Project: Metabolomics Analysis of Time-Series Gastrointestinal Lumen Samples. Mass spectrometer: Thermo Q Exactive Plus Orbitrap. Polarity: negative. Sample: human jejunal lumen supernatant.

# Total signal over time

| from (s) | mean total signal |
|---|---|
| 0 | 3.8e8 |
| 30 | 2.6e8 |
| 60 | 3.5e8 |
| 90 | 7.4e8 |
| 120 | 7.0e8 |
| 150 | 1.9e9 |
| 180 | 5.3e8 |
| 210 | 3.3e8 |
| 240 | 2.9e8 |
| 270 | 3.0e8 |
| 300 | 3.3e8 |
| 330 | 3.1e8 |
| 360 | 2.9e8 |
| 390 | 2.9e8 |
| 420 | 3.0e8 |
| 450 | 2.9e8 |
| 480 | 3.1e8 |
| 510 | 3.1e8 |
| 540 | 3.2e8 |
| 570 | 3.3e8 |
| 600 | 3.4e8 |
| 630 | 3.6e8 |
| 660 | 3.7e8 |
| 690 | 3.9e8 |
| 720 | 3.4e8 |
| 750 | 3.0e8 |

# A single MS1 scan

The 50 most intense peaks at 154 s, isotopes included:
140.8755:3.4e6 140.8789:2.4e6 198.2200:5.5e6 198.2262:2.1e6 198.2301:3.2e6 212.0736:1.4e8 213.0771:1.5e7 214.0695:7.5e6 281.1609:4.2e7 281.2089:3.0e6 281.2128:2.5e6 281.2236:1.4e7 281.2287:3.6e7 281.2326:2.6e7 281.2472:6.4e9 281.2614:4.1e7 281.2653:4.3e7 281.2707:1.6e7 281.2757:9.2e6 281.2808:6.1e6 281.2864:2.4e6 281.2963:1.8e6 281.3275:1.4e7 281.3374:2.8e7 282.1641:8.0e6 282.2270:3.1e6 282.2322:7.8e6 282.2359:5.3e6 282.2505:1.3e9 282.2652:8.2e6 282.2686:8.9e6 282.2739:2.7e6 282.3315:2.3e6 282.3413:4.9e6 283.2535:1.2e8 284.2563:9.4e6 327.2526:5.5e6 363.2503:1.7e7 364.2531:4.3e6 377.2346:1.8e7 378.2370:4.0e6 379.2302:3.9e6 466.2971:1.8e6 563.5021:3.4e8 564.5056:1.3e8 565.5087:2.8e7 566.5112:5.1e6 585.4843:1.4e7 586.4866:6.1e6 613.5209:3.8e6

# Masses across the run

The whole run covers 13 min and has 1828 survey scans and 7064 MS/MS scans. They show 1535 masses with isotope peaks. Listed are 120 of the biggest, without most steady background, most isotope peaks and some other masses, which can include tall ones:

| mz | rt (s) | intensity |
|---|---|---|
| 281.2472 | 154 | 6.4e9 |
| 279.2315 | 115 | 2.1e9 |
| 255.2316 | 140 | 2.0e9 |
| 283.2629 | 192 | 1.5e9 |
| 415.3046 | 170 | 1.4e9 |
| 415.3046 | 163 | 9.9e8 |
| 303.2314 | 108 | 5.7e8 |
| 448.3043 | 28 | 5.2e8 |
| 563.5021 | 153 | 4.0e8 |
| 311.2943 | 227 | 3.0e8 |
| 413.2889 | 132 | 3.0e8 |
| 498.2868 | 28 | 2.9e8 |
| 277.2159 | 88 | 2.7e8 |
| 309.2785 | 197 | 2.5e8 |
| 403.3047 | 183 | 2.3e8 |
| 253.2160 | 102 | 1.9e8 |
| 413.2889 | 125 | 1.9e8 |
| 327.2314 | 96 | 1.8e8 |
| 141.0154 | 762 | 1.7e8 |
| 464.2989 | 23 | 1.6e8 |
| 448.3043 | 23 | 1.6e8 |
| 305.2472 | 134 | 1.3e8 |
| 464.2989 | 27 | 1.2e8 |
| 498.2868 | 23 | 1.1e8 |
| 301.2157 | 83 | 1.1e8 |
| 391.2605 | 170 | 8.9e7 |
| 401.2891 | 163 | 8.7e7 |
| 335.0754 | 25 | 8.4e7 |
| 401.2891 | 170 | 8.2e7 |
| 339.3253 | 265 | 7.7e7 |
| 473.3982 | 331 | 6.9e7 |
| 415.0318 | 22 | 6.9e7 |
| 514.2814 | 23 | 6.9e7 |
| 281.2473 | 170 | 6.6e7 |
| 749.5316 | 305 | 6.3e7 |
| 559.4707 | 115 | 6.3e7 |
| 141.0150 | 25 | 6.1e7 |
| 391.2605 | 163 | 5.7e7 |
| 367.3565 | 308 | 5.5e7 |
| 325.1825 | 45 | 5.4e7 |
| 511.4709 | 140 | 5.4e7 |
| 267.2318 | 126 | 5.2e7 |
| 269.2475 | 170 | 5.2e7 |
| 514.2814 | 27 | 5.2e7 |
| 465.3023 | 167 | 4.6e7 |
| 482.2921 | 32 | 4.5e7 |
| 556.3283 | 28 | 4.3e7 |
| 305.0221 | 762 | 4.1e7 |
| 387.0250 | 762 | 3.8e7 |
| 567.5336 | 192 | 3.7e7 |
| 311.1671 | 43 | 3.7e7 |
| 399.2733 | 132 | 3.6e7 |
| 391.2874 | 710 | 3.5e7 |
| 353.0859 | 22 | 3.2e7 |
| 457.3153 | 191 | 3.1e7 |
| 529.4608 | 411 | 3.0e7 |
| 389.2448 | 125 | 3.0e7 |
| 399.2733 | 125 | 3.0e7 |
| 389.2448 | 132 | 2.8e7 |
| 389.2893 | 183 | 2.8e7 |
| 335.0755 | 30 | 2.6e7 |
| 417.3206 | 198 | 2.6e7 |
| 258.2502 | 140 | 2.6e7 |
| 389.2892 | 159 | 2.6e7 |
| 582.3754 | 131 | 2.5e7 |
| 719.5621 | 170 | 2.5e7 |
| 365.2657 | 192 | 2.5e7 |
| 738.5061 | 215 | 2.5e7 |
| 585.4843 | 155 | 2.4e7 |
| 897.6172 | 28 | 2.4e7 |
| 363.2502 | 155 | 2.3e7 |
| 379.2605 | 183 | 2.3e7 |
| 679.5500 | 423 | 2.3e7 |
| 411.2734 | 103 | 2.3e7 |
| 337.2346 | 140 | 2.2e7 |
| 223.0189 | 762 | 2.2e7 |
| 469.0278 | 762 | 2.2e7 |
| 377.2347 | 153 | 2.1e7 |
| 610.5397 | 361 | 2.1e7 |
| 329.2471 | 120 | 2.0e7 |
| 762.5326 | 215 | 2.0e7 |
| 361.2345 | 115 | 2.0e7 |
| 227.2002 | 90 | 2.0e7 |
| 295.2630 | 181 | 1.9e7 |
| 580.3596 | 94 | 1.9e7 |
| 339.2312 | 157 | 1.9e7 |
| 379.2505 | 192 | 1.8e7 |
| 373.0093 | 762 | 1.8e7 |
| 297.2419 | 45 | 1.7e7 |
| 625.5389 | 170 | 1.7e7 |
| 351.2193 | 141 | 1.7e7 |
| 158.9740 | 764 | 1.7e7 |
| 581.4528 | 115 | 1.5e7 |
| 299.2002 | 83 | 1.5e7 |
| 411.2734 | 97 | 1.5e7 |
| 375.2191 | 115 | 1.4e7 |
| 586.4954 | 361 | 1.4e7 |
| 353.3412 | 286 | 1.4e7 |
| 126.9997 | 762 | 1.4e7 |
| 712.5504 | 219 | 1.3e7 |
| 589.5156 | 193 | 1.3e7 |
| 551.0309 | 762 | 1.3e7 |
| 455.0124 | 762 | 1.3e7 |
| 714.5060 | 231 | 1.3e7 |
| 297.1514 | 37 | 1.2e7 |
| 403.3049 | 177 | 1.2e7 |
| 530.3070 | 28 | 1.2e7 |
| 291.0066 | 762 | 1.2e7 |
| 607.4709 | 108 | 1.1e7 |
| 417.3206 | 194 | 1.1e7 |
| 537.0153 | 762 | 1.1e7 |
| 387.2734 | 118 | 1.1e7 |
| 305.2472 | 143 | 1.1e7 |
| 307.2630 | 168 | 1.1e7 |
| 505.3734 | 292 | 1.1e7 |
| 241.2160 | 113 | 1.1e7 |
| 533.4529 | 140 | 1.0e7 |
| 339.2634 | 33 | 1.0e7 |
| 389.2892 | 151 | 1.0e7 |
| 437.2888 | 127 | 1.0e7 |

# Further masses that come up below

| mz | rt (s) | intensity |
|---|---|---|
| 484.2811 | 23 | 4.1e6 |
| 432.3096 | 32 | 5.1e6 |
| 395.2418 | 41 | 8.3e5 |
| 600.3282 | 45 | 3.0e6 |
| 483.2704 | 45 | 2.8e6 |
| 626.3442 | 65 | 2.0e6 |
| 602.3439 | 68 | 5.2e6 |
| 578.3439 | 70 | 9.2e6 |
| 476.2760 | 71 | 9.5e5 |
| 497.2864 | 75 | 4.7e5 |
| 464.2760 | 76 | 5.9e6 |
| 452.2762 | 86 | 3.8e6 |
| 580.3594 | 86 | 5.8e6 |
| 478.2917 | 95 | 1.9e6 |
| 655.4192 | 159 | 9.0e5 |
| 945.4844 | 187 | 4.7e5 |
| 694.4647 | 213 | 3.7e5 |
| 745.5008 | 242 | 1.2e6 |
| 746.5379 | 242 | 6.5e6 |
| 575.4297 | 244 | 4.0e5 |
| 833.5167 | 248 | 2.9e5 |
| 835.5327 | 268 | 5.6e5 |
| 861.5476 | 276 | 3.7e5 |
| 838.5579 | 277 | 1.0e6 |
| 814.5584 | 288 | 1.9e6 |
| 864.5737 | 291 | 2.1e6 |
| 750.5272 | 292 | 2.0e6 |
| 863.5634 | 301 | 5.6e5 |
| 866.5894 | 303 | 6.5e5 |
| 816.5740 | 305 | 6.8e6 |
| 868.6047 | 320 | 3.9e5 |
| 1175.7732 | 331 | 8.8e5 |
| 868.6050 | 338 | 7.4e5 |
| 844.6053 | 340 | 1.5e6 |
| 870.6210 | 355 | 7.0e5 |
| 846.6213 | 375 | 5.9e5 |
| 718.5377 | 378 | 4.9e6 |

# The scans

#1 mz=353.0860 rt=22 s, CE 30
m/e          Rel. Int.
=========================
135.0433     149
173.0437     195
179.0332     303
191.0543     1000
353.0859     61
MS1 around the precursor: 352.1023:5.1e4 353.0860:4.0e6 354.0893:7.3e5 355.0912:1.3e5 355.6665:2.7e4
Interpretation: Level 2: Chlorogenic Acid | C16H18O9 | [M-H]- | O=C(C=Cc1ccc(O)c(O)c1)OC1CC(O)(C(=O)O)CC(O)C1O The spectrum does not separate it from Cryptochlorogenic acid (O=C(C=Cc1ccc(O)c(O)c1)OC1C(O)CC(O)(C(=O)O)CC1O).
Peaks: 353.0859 precursor; 191.0543 C7H11O6-; 179.0332 C9H7O4-; 173.0437 C7H9O5-

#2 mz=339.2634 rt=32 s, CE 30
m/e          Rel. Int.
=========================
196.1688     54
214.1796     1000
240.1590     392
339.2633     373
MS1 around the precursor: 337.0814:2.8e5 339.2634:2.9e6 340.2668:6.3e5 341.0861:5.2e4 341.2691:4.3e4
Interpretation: [M-H]- of C19H36N2O3; probably CUDA (internal standard), O=C(O)CCCCCCCCCCCNC(=O)NC1CCCCC1 or a near isomer. (p = 0.75).
Peaks: 339.2633 precursor; 240.1590 C13H22NO3- (C6H13N lost); 214.1796 C12H24NO2-; 196.1688 C12H22NO-

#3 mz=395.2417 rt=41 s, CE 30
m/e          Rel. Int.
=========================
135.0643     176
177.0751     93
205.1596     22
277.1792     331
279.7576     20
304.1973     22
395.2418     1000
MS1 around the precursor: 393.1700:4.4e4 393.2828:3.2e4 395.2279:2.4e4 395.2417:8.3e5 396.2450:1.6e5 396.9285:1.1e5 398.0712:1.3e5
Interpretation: [M-H]- of C22H36O6; best candidate, uncertain: CC(C)(C)c1cc(CCC(=O)OCC(CO)(CO)CO)cc(C(C)(C)C)c1O. (p = 0.67).
Peaks: 395.2418 precursor; 277.1792 C17H25O3-; 205.1596 C14H21O-; 177.0751 C7H13O5-
Chance of each structure for C22H36O6 [M-H]-: 0.67 CC(C)(C)c1cc(CCC(=O)OCC(CO)(CO)CO)cc(C(C)(C)C)c1O; 0.33 none of these

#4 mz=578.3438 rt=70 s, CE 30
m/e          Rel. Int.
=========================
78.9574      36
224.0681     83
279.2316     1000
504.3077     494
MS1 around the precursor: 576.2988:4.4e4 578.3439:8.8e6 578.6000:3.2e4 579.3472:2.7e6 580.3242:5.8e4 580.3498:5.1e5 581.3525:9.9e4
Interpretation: Probably LPC 18:2, C26H50NO7P, as [M+CH3COO]-. (p = 0.87).
Peaks: 504.3077 C25H47NO7P- (C3H6O2 lost); 279.2316 C18H31O2-; 224.0681 C7H15NO5P-

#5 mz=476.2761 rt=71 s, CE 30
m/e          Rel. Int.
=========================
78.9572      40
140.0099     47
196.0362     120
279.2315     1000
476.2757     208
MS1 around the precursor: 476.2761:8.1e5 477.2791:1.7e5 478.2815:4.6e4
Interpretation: LPE 18:2, C23H44NO7P, [M-H]-; lysophosphatidylethanolamine by its class-specific fragments.
Peaks: 476.2757 precursor; 279.2315 C18H31O2-; 196.0362 C5H11NO5P-

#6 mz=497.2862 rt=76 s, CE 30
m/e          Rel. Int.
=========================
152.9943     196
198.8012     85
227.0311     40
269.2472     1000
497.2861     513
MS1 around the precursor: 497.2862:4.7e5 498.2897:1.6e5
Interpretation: Level 3: LPG 17:0 | C23H47O9P | [M-H]-.
Peaks: 497.2861 precursor; 269.2472 C17H33O2-; 152.9943 C3H6O5P-

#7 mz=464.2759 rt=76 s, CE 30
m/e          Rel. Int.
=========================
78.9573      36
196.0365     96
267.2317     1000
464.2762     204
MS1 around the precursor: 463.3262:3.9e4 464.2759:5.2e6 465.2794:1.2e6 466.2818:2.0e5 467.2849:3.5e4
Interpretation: lysophosphatidylethanolamine; LPE 17:1; C22H44NO7P; [M-H]-. Double-bond position and branching are not determined.
Peaks: 464.2762 precursor; 267.2317 C17H31O2-; 196.0365 C5H11NO5P-

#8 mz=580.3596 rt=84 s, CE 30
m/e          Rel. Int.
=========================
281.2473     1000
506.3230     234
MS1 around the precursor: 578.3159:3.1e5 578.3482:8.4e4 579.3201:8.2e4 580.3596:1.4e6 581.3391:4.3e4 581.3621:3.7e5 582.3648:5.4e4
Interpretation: Tentatively the lipid LPC 18:1 (C26H52NO7P, [M+CH3COO]-). (p = 0.51).
Peaks: 506.3230 C25H49NO7P- (C3H6O2 lost); 281.2473 C18H33O2-

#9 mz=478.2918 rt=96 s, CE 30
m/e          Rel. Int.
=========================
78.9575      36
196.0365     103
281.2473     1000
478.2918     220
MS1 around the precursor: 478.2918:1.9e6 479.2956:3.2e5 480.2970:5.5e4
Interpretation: LPE 18:1, C23H46NO7P, [M-H]-; lysophosphatidylethanolamine by its class-specific fragments.
Peaks: 478.2918 precursor; 281.2473 C18H33O2-; 196.0365 C5H11NO5P-

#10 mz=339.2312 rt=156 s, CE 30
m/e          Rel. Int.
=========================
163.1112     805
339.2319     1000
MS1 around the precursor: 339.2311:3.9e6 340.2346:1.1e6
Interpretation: Tentatively 2,2`-Methylenebis(6-tert-butyl-p-cresol), Cc1cc(Cc2cc(C)cc(C(C)(C)C)c2O)c(O)c(C(C)(C)C)c1 or a related isomer (C23H32O2, [M-H]-). This scan alone may not settle the call. (p = 0.54).
Peaks: 339.2319 precursor; 163.1112 C11H15O-
Chance of each structure for C23H32O2 [M-H]-: 0.37 2,2`-Methylenebis(6-tert-butyl-p-cresol), Cc1cc(Cc2cc(C)cc(C(C)(C)C)c2O)c(O)c(C(C)(C)C)c1; 0.63 none of these

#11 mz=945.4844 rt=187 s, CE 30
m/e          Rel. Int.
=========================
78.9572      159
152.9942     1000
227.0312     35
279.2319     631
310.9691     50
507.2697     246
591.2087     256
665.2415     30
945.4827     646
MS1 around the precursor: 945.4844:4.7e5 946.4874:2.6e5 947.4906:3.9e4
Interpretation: [M+Na-2H]- of C45H82O15P2: DLCL 36:4, CCCCCC=CC=CCCCCCCCCC(=O)OCC(O)COP(=O)(O)OCC(O)COP(=O)(O)OCC(O)COC(=O)CCCCCCCCC=CC=CCCCCC, or an isomer much like it. (p = 0.92). Class: Glycerophospholipids. This ion alone may not settle the call.
Peaks: 945.4827 precursor; 310.9691 C6H10NaO9P2-; 279.2319 C18H31O2-

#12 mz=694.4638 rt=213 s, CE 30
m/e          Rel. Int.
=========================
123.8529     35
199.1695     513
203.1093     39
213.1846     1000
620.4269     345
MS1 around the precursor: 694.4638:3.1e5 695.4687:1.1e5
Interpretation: The fragments point to phosphatidylcholine: PC 12:0_13:0, C33H66NO8P, [M+CH3COO]-.
Peaks: 620.4269 C32H63NO8P- (C3H6O2 lost); 213.1846 C13H25O2-; 199.1695 C12H23O2-

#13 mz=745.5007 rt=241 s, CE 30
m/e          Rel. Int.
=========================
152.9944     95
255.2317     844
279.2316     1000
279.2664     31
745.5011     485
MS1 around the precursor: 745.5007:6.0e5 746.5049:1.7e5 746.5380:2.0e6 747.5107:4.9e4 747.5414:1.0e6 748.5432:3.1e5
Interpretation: [M-H]- of PG 16:0_18:2, C40H75O10P (rule-based lipid annotation).
Peaks: 745.5011 precursor; 279.2316 C18H31O2-; 255.2317 C16H31O2-; 152.9944 C3H6O5P-

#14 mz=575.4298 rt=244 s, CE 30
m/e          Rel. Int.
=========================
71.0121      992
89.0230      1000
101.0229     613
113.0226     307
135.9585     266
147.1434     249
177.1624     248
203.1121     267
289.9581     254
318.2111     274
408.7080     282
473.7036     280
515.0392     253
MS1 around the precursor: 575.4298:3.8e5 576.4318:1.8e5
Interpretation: Tentatively Daucosterol, CCC(CCC(C)C1CCC2C3CC=C4CC(OC5OC(CO)C(O)C(O)C5O)CCC4(C)C3CCC12C)C(C)C or a related isomer (C35H60O6, [M-H]-). Much of the strong signal is not assigned to this ion.

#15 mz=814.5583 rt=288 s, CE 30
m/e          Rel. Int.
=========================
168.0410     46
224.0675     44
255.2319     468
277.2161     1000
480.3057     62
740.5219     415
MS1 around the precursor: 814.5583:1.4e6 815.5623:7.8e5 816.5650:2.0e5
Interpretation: Fragments are those of a phosphatidylcholine. Mass fits PC 16:0_18:3, C42H78NO8P, as [M+CH3COO]-.
Peaks: 740.5219 C41H75NO8P- (C3H6O2 lost); 480.3057 C23H47NO7P-; 277.2161 C18H29O2-; 255.2319 C16H31O2-; 224.0675 C7H15NO5P-

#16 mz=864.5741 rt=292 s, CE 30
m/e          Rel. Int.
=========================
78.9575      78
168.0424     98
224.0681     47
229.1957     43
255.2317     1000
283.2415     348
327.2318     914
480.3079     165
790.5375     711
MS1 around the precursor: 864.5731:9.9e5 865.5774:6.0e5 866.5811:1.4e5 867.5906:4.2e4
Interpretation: Lipid: PC 16:0_22:6 (C46H80NO8P, [M+CH3COO]-). Chain lengths come from the fragments; sn-positions and double-bond positions are open.
Peaks: 790.5375 C45H77NO8P- (C3H6O2 lost); 327.2318 C22H31O2-; 283.2415 C21H31-; 255.2317 C16H31O2-; 229.1957 C17H25-; 224.0681 C7H15NO5P-; 168.0424 C4H11NO4P-

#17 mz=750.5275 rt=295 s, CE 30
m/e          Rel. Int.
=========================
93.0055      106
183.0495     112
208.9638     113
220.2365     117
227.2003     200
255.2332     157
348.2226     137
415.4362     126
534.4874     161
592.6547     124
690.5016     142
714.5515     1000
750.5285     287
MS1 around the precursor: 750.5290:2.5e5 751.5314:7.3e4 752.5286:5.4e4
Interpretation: phosphatidylcholine; PC 14:0_16:0; C38H76NO8P; [M+HCOO]-.
Peaks: 750.5285 precursor; 690.5016 C37H73NO8P- (C2H4O2 lost); 534.4874 C34H64NO3-; 227.2003 C14H27O2-; 183.0495 C5H11O7-

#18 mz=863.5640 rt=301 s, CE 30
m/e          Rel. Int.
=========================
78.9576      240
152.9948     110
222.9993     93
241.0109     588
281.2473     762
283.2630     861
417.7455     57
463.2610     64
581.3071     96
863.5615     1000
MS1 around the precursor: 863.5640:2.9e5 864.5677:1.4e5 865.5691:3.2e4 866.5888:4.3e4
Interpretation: Level 3: PI 18:0_18:1 | C45H85O13P | [M-H]-.
Peaks: 863.5615 precursor; 581.3071 C27H50O11P-; 283.2630 C18H35O2-; 281.2473 C18H33O2-; 241.0109 C6H10O8P-; 222.9993 C6H8O7P-; 152.9948 C3H6O5P-

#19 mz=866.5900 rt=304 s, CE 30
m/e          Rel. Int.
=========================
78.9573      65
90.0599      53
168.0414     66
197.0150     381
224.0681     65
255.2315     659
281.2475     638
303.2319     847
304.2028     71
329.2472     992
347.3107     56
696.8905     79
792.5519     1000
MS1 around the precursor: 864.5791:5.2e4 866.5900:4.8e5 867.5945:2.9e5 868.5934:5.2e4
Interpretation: PC 38:5, C46H82NO8P, [M+CH3COO]-; phosphatidylcholine by its class-specific fragments. Sum composition; the individual chains are not resolved.
Peaks: 792.5519 C45H79NO8P- (C3H6O2 lost); 329.2472 C22H33O2-; 304.2028 C15H31NO3P-; 303.2319 C20H31O2-; 281.2475 C18H33O2-; 255.2315 C16H31O2-; 224.0681 C7H15NO5P-; 168.0414 C4H11NO4P-

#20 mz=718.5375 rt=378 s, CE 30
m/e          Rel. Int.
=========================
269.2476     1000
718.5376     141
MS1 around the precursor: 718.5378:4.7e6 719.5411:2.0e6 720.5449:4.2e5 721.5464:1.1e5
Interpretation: [M-H]- of PE 17:0_17:0, C39H78NO8P (rule-based lipid annotation).
Peaks: 718.5376 precursor; 269.2476 C17H33O2-

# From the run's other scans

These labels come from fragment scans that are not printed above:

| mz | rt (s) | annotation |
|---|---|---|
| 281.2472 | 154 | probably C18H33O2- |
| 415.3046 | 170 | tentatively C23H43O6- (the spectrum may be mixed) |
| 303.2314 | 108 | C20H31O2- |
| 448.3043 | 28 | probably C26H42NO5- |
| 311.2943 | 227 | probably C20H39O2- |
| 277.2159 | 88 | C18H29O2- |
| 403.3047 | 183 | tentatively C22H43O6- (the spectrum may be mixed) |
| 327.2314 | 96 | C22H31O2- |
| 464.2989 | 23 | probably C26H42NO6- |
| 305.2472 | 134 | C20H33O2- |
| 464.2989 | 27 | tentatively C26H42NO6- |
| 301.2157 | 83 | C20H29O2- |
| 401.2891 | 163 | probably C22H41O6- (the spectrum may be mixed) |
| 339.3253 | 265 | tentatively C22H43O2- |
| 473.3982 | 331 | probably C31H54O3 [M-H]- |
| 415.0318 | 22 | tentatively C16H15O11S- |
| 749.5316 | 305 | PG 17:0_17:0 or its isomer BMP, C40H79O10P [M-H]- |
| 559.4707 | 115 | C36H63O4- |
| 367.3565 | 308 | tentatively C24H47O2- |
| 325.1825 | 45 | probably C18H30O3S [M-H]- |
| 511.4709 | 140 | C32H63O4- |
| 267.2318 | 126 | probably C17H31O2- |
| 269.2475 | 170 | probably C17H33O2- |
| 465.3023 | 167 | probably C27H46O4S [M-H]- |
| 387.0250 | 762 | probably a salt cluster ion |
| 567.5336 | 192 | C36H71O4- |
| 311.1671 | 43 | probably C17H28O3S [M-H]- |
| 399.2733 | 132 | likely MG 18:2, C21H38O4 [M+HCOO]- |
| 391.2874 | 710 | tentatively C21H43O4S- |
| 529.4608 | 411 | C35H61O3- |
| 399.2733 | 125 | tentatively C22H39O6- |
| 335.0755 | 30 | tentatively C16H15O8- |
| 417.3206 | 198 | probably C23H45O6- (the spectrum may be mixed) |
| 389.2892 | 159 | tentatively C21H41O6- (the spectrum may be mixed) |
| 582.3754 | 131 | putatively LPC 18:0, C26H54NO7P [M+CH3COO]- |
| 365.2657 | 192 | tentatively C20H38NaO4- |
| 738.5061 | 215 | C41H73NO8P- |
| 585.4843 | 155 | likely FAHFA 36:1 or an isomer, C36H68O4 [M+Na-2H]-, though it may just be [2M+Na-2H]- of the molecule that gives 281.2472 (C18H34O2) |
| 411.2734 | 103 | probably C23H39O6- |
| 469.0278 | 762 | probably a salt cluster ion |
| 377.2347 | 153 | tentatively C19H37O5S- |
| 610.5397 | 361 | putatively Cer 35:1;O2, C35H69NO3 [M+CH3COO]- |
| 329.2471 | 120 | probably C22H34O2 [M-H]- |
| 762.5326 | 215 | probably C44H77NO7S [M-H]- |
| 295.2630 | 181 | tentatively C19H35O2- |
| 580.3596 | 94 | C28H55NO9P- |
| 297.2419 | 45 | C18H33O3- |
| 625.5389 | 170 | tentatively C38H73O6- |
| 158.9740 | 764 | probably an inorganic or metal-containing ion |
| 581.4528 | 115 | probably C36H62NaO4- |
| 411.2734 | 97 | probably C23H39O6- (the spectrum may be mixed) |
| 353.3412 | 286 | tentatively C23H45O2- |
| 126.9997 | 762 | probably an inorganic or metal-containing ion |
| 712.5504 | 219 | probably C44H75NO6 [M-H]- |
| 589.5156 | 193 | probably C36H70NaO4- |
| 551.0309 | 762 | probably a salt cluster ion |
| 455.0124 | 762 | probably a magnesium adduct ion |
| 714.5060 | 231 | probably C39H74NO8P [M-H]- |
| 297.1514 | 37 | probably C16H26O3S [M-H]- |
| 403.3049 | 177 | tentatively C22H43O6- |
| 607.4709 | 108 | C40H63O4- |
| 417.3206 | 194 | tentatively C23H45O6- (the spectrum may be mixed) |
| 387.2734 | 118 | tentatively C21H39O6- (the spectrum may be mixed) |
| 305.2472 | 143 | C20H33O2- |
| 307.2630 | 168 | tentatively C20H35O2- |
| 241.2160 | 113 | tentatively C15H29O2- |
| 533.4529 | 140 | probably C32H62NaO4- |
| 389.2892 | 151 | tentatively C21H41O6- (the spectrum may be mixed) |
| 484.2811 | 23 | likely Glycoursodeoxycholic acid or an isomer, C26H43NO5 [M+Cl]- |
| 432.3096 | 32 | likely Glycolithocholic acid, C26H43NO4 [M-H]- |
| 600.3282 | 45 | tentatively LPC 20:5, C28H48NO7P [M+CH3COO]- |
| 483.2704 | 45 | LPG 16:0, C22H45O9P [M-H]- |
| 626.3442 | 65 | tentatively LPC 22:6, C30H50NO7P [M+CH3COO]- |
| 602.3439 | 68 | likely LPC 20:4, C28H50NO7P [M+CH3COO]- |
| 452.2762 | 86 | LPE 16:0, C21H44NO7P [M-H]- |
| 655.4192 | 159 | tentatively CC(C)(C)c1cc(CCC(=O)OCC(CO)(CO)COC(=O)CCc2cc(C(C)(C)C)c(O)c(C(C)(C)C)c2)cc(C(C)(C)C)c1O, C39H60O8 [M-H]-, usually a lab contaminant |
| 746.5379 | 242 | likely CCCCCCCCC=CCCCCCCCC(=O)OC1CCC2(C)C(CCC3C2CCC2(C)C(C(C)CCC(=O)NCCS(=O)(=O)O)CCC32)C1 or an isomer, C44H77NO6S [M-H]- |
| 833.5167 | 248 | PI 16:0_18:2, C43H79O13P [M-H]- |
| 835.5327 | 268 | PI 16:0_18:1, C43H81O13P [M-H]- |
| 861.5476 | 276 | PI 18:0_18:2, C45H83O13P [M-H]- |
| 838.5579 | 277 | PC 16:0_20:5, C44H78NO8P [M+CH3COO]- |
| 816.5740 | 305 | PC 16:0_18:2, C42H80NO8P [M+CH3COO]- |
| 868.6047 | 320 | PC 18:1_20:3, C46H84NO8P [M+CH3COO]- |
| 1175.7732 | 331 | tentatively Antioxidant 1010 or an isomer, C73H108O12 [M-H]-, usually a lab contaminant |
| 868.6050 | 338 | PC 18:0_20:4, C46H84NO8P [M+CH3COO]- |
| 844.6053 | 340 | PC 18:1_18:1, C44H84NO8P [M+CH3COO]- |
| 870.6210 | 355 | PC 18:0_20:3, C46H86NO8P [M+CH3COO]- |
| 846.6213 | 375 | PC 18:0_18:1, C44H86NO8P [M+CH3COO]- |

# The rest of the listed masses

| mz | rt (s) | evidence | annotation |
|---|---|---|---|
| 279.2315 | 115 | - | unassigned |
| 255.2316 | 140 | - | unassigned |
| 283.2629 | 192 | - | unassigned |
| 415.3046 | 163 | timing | probably [M+CH3COO]- of the molecule that gives 401.2891 (C21H40O4) |
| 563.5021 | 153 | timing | probably [2M-H]- of the molecule that gives 281.2472 (C18H34O2) |
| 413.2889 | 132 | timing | probably [M+CH3COO]- of the molecule that gives 399.2733 (likely MG 18:2) |
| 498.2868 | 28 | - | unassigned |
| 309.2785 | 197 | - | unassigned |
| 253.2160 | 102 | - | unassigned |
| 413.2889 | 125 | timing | probably [M+CH3COO]- of the molecule that gives 399.2733 (tentatively C21H38O4) |
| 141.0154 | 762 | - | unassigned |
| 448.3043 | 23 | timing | probably [M-H]- of the molecule that gives 484.2811 (likely Glycoursodeoxycholic acid or an isomer) |
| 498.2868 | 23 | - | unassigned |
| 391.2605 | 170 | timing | probably [M+Cl]- of the molecule that gives 415.3046 (tentatively C21H40O4) |
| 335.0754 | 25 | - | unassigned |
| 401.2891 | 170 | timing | probably [M+HCOO]- of the molecule that gives 415.3046 (tentatively C21H40O4) |
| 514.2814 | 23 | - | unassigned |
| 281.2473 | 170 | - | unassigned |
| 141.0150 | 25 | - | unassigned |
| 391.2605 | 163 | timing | probably [M+Cl]- of the molecule that gives 401.2891 (C21H40O4) |
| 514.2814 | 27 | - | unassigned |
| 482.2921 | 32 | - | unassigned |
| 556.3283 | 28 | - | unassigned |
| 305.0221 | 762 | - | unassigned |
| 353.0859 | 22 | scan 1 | putatively Chlorogenic Acid or an isomer, C16H18O9 [M-H]- |
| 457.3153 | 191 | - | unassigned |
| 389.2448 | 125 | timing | probably [M+Cl]- of the molecule that gives 399.2733 (tentatively C21H38O4) |
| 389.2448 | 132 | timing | probably [M+Cl]- of the molecule that gives 399.2733 (likely MG 18:2) |
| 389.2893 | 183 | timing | probably [M+HCOO]- of the molecule that gives 403.3047 (tentatively C20H40O4) |
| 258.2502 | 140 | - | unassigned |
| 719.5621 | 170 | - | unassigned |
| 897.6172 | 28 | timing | probably [2M-H]- of the molecule that gives 448.3043 (C26H43NO5) |
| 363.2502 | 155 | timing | probably [M-H+CH3COONa]- of the molecule that gives 281.2472 (C18H34O2) |
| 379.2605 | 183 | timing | probably [M+Cl]- of the molecule that gives 403.3047 (tentatively C20H40O4) |
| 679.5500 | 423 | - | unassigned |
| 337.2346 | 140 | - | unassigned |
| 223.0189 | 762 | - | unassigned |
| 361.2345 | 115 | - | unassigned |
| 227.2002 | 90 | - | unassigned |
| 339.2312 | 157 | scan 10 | tentatively 2,2`-Methylenebis(6-tert-butyl-p-cresol) or an isomer, C23H32O2 [M-H]-, usually a lab contaminant |
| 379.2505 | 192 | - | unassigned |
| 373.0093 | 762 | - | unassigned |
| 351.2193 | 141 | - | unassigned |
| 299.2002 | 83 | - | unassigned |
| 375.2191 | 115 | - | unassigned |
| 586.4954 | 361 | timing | probably [M+Cl]- of the molecule that gives 610.5397 (putatively Cer 35:1;O2) |
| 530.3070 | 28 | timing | probably [M-H+CH3COONa]- of the molecule that gives 448.3043 (C26H43NO5) |
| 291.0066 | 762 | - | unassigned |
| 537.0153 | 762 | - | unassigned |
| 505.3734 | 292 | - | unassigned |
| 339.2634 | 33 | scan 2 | likely CUDA (internal standard) or an isomer, C19H36N2O3 [M-H]-, often an added standard |
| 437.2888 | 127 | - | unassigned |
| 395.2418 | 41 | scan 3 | tentatively CC(C)(C)c1cc(CCC(=O)OCC(CO)(CO)CO)cc(C(C)(C)C)c1O, C22H36O6 [M-H]-, usually a lab contaminant |
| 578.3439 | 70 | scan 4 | likely LPC 18:2, C26H50NO7P [M+CH3COO]- |
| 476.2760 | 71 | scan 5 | LPE 18:2, C23H44NO7P [M-H]- |
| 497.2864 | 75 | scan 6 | LPG 17:0, C23H47O9P [M-H]- |
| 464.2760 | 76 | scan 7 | LPE 17:1, C22H44NO7P [M-H]- |
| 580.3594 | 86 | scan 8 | tentatively LPC 18:1, C26H52NO7P [M+CH3COO]- |
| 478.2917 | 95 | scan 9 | LPE 18:1, C23H46NO7P [M-H]- |
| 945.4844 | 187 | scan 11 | likely DLCL 36:4 or an isomer, C45H82O15P2 [M+Na-2H]- |
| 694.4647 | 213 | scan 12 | PC 12:0_13:0, C33H66NO8P [M+CH3COO]- |
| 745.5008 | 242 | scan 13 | PG 16:0_18:2 or its isomer BMP, C40H75O10P [M-H]- |
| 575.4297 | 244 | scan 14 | tentatively Daucosterol or an isomer, C35H60O6 [M-H]- (the spectrum may be mixed) |
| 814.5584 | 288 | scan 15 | PC 16:0_18:3, C42H78NO8P [M+CH3COO]- |
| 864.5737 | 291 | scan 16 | PC 16:0_22:6, C46H80NO8P [M+CH3COO]- |
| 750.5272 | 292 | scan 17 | PC 14:0_16:0, C38H76NO8P [M+HCOO]- |
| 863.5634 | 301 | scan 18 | PI 18:0_18:1, C45H85O13P [M-H]- |
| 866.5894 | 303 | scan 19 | PC 38:5, C46H82NO8P [M+CH3COO]- |
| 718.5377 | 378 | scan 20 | PE 17:0_17:0, C39H78NO8P [M-H]- |

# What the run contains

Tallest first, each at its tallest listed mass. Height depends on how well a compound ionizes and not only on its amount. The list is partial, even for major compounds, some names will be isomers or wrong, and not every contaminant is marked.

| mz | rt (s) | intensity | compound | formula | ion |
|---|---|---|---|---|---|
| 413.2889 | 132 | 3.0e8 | likely MG 18:2 | C21H38O4 | probably [M+CH3COO]- |
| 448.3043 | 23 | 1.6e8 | likely Glycoursodeoxycholic acid or an isomer | C26H43NO5 | probably [M-H]- |
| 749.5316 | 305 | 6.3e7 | PG 17:0_17:0 or its isomer BMP | C40H79O10P | [M-H]- |
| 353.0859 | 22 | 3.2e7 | putatively Chlorogenic Acid or an isomer | C16H18O9 | [M-H]- |
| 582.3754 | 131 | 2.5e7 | putatively LPC 18:0 | C26H54NO7P | [M+CH3COO]- |
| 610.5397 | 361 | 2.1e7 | putatively Cer 35:1;O2 | C35H69NO3 | [M+CH3COO]- |
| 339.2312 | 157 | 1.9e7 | tentatively 2,2`-Methylenebis(6-tert-butyl-p-cresol) or an isomer, usually a lab contaminant | C23H32O2 | [M-H]- |
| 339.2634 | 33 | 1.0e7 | likely CUDA (internal standard) or an isomer, often an added standard | C19H36N2O3 | [M-H]- |
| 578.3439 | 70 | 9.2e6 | likely LPC 18:2 | C26H50NO7P | [M+CH3COO]- |
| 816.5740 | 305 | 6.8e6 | PC 16:0_18:2 | C42H80NO8P | [M+CH3COO]- |
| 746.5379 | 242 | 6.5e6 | likely CCCCCCCCC=CCCCCCCCC(=O)OC1CCC2(C)C(CCC3C2CCC2(C)C(C(C)CCC(=O)NCCS(=O)(=O)O)CCC32)C1 or an isomer | C44H77NO6S | [M-H]- |
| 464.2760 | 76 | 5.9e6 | LPE 17:1 | C22H44NO7P | [M-H]- |
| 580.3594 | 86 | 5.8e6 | tentatively LPC 18:1 | C26H52NO7P | [M+CH3COO]- |
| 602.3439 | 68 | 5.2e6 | likely LPC 20:4 | C28H50NO7P | [M+CH3COO]- |
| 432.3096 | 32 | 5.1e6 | likely Glycolithocholic acid | C26H43NO4 | [M-H]- |
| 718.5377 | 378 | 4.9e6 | PE 17:0_17:0 | C39H78NO8P | [M-H]- |
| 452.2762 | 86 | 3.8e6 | LPE 16:0 | C21H44NO7P | [M-H]- |
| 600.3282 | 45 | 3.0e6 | tentatively LPC 20:5 | C28H48NO7P | [M+CH3COO]- |
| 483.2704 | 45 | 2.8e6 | LPG 16:0 | C22H45O9P | [M-H]- |
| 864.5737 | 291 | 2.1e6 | PC 16:0_22:6 | C46H80NO8P | [M+CH3COO]- |
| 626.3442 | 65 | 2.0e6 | tentatively LPC 22:6 | C30H50NO7P | [M+CH3COO]- |
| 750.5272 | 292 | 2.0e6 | PC 14:0_16:0 | C38H76NO8P | [M+HCOO]- |
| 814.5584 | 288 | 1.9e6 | PC 16:0_18:3 | C42H78NO8P | [M+CH3COO]- |
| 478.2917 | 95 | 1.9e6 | LPE 18:1 | C23H46NO7P | [M-H]- |
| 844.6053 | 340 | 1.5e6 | PC 18:1_18:1 | C44H84NO8P | [M+CH3COO]- |
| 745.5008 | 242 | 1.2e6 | PG 16:0_18:2 or its isomer BMP | C40H75O10P | [M-H]- |
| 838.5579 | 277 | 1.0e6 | PC 16:0_20:5 | C44H78NO8P | [M+CH3COO]- |
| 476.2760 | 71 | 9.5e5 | LPE 18:2 | C23H44NO7P | [M-H]- |
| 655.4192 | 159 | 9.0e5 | tentatively CC(C)(C)c1cc(CCC(=O)OCC(CO)(CO)COC(=O)CCc2cc(C(C)(C)C)c(O)c(C(C)(C)C)c2)cc(C(C)(C)C)c1O, usually a lab contaminant | C39H60O8 | [M-H]- |
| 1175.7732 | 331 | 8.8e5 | tentatively Antioxidant 1010 or an isomer, usually a lab contaminant | C73H108O12 | [M-H]- |
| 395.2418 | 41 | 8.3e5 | tentatively CC(C)(C)c1cc(CCC(=O)OCC(CO)(CO)CO)cc(C(C)(C)C)c1O, usually a lab contaminant | C22H36O6 | [M-H]- |
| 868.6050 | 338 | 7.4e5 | PC 18:0_20:4 | C46H84NO8P | [M+CH3COO]- |
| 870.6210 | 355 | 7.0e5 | PC 18:0_20:3 | C46H86NO8P | [M+CH3COO]- |
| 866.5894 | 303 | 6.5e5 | PC 38:5 | C46H82NO8P | [M+CH3COO]- |
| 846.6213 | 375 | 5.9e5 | PC 18:0_18:1 | C44H86NO8P | [M+CH3COO]- |
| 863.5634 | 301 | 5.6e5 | PI 18:0_18:1 | C45H85O13P | [M-H]- |
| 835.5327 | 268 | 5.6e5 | PI 16:0_18:1 | C43H81O13P | [M-H]- |
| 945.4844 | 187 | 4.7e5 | likely DLCL 36:4 or an isomer | C45H82O15P2 | [M+Na-2H]- |
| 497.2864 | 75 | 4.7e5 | LPG 17:0 | C23H47O9P | [M-H]- |
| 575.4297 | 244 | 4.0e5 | tentatively Daucosterol or an isomer (the spectrum may be mixed) | C35H60O6 | [M-H]- |
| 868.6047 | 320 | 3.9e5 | PC 18:1_20:3 | C46H84NO8P | [M+CH3COO]- |
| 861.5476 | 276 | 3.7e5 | PI 18:0_18:2 | C45H83O13P | [M-H]- |
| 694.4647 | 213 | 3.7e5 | PC 12:0_13:0 | C33H66NO8P | [M+CH3COO]- |
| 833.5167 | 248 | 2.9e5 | PI 16:0_18:2 | C43H79O13P | [M-H]- |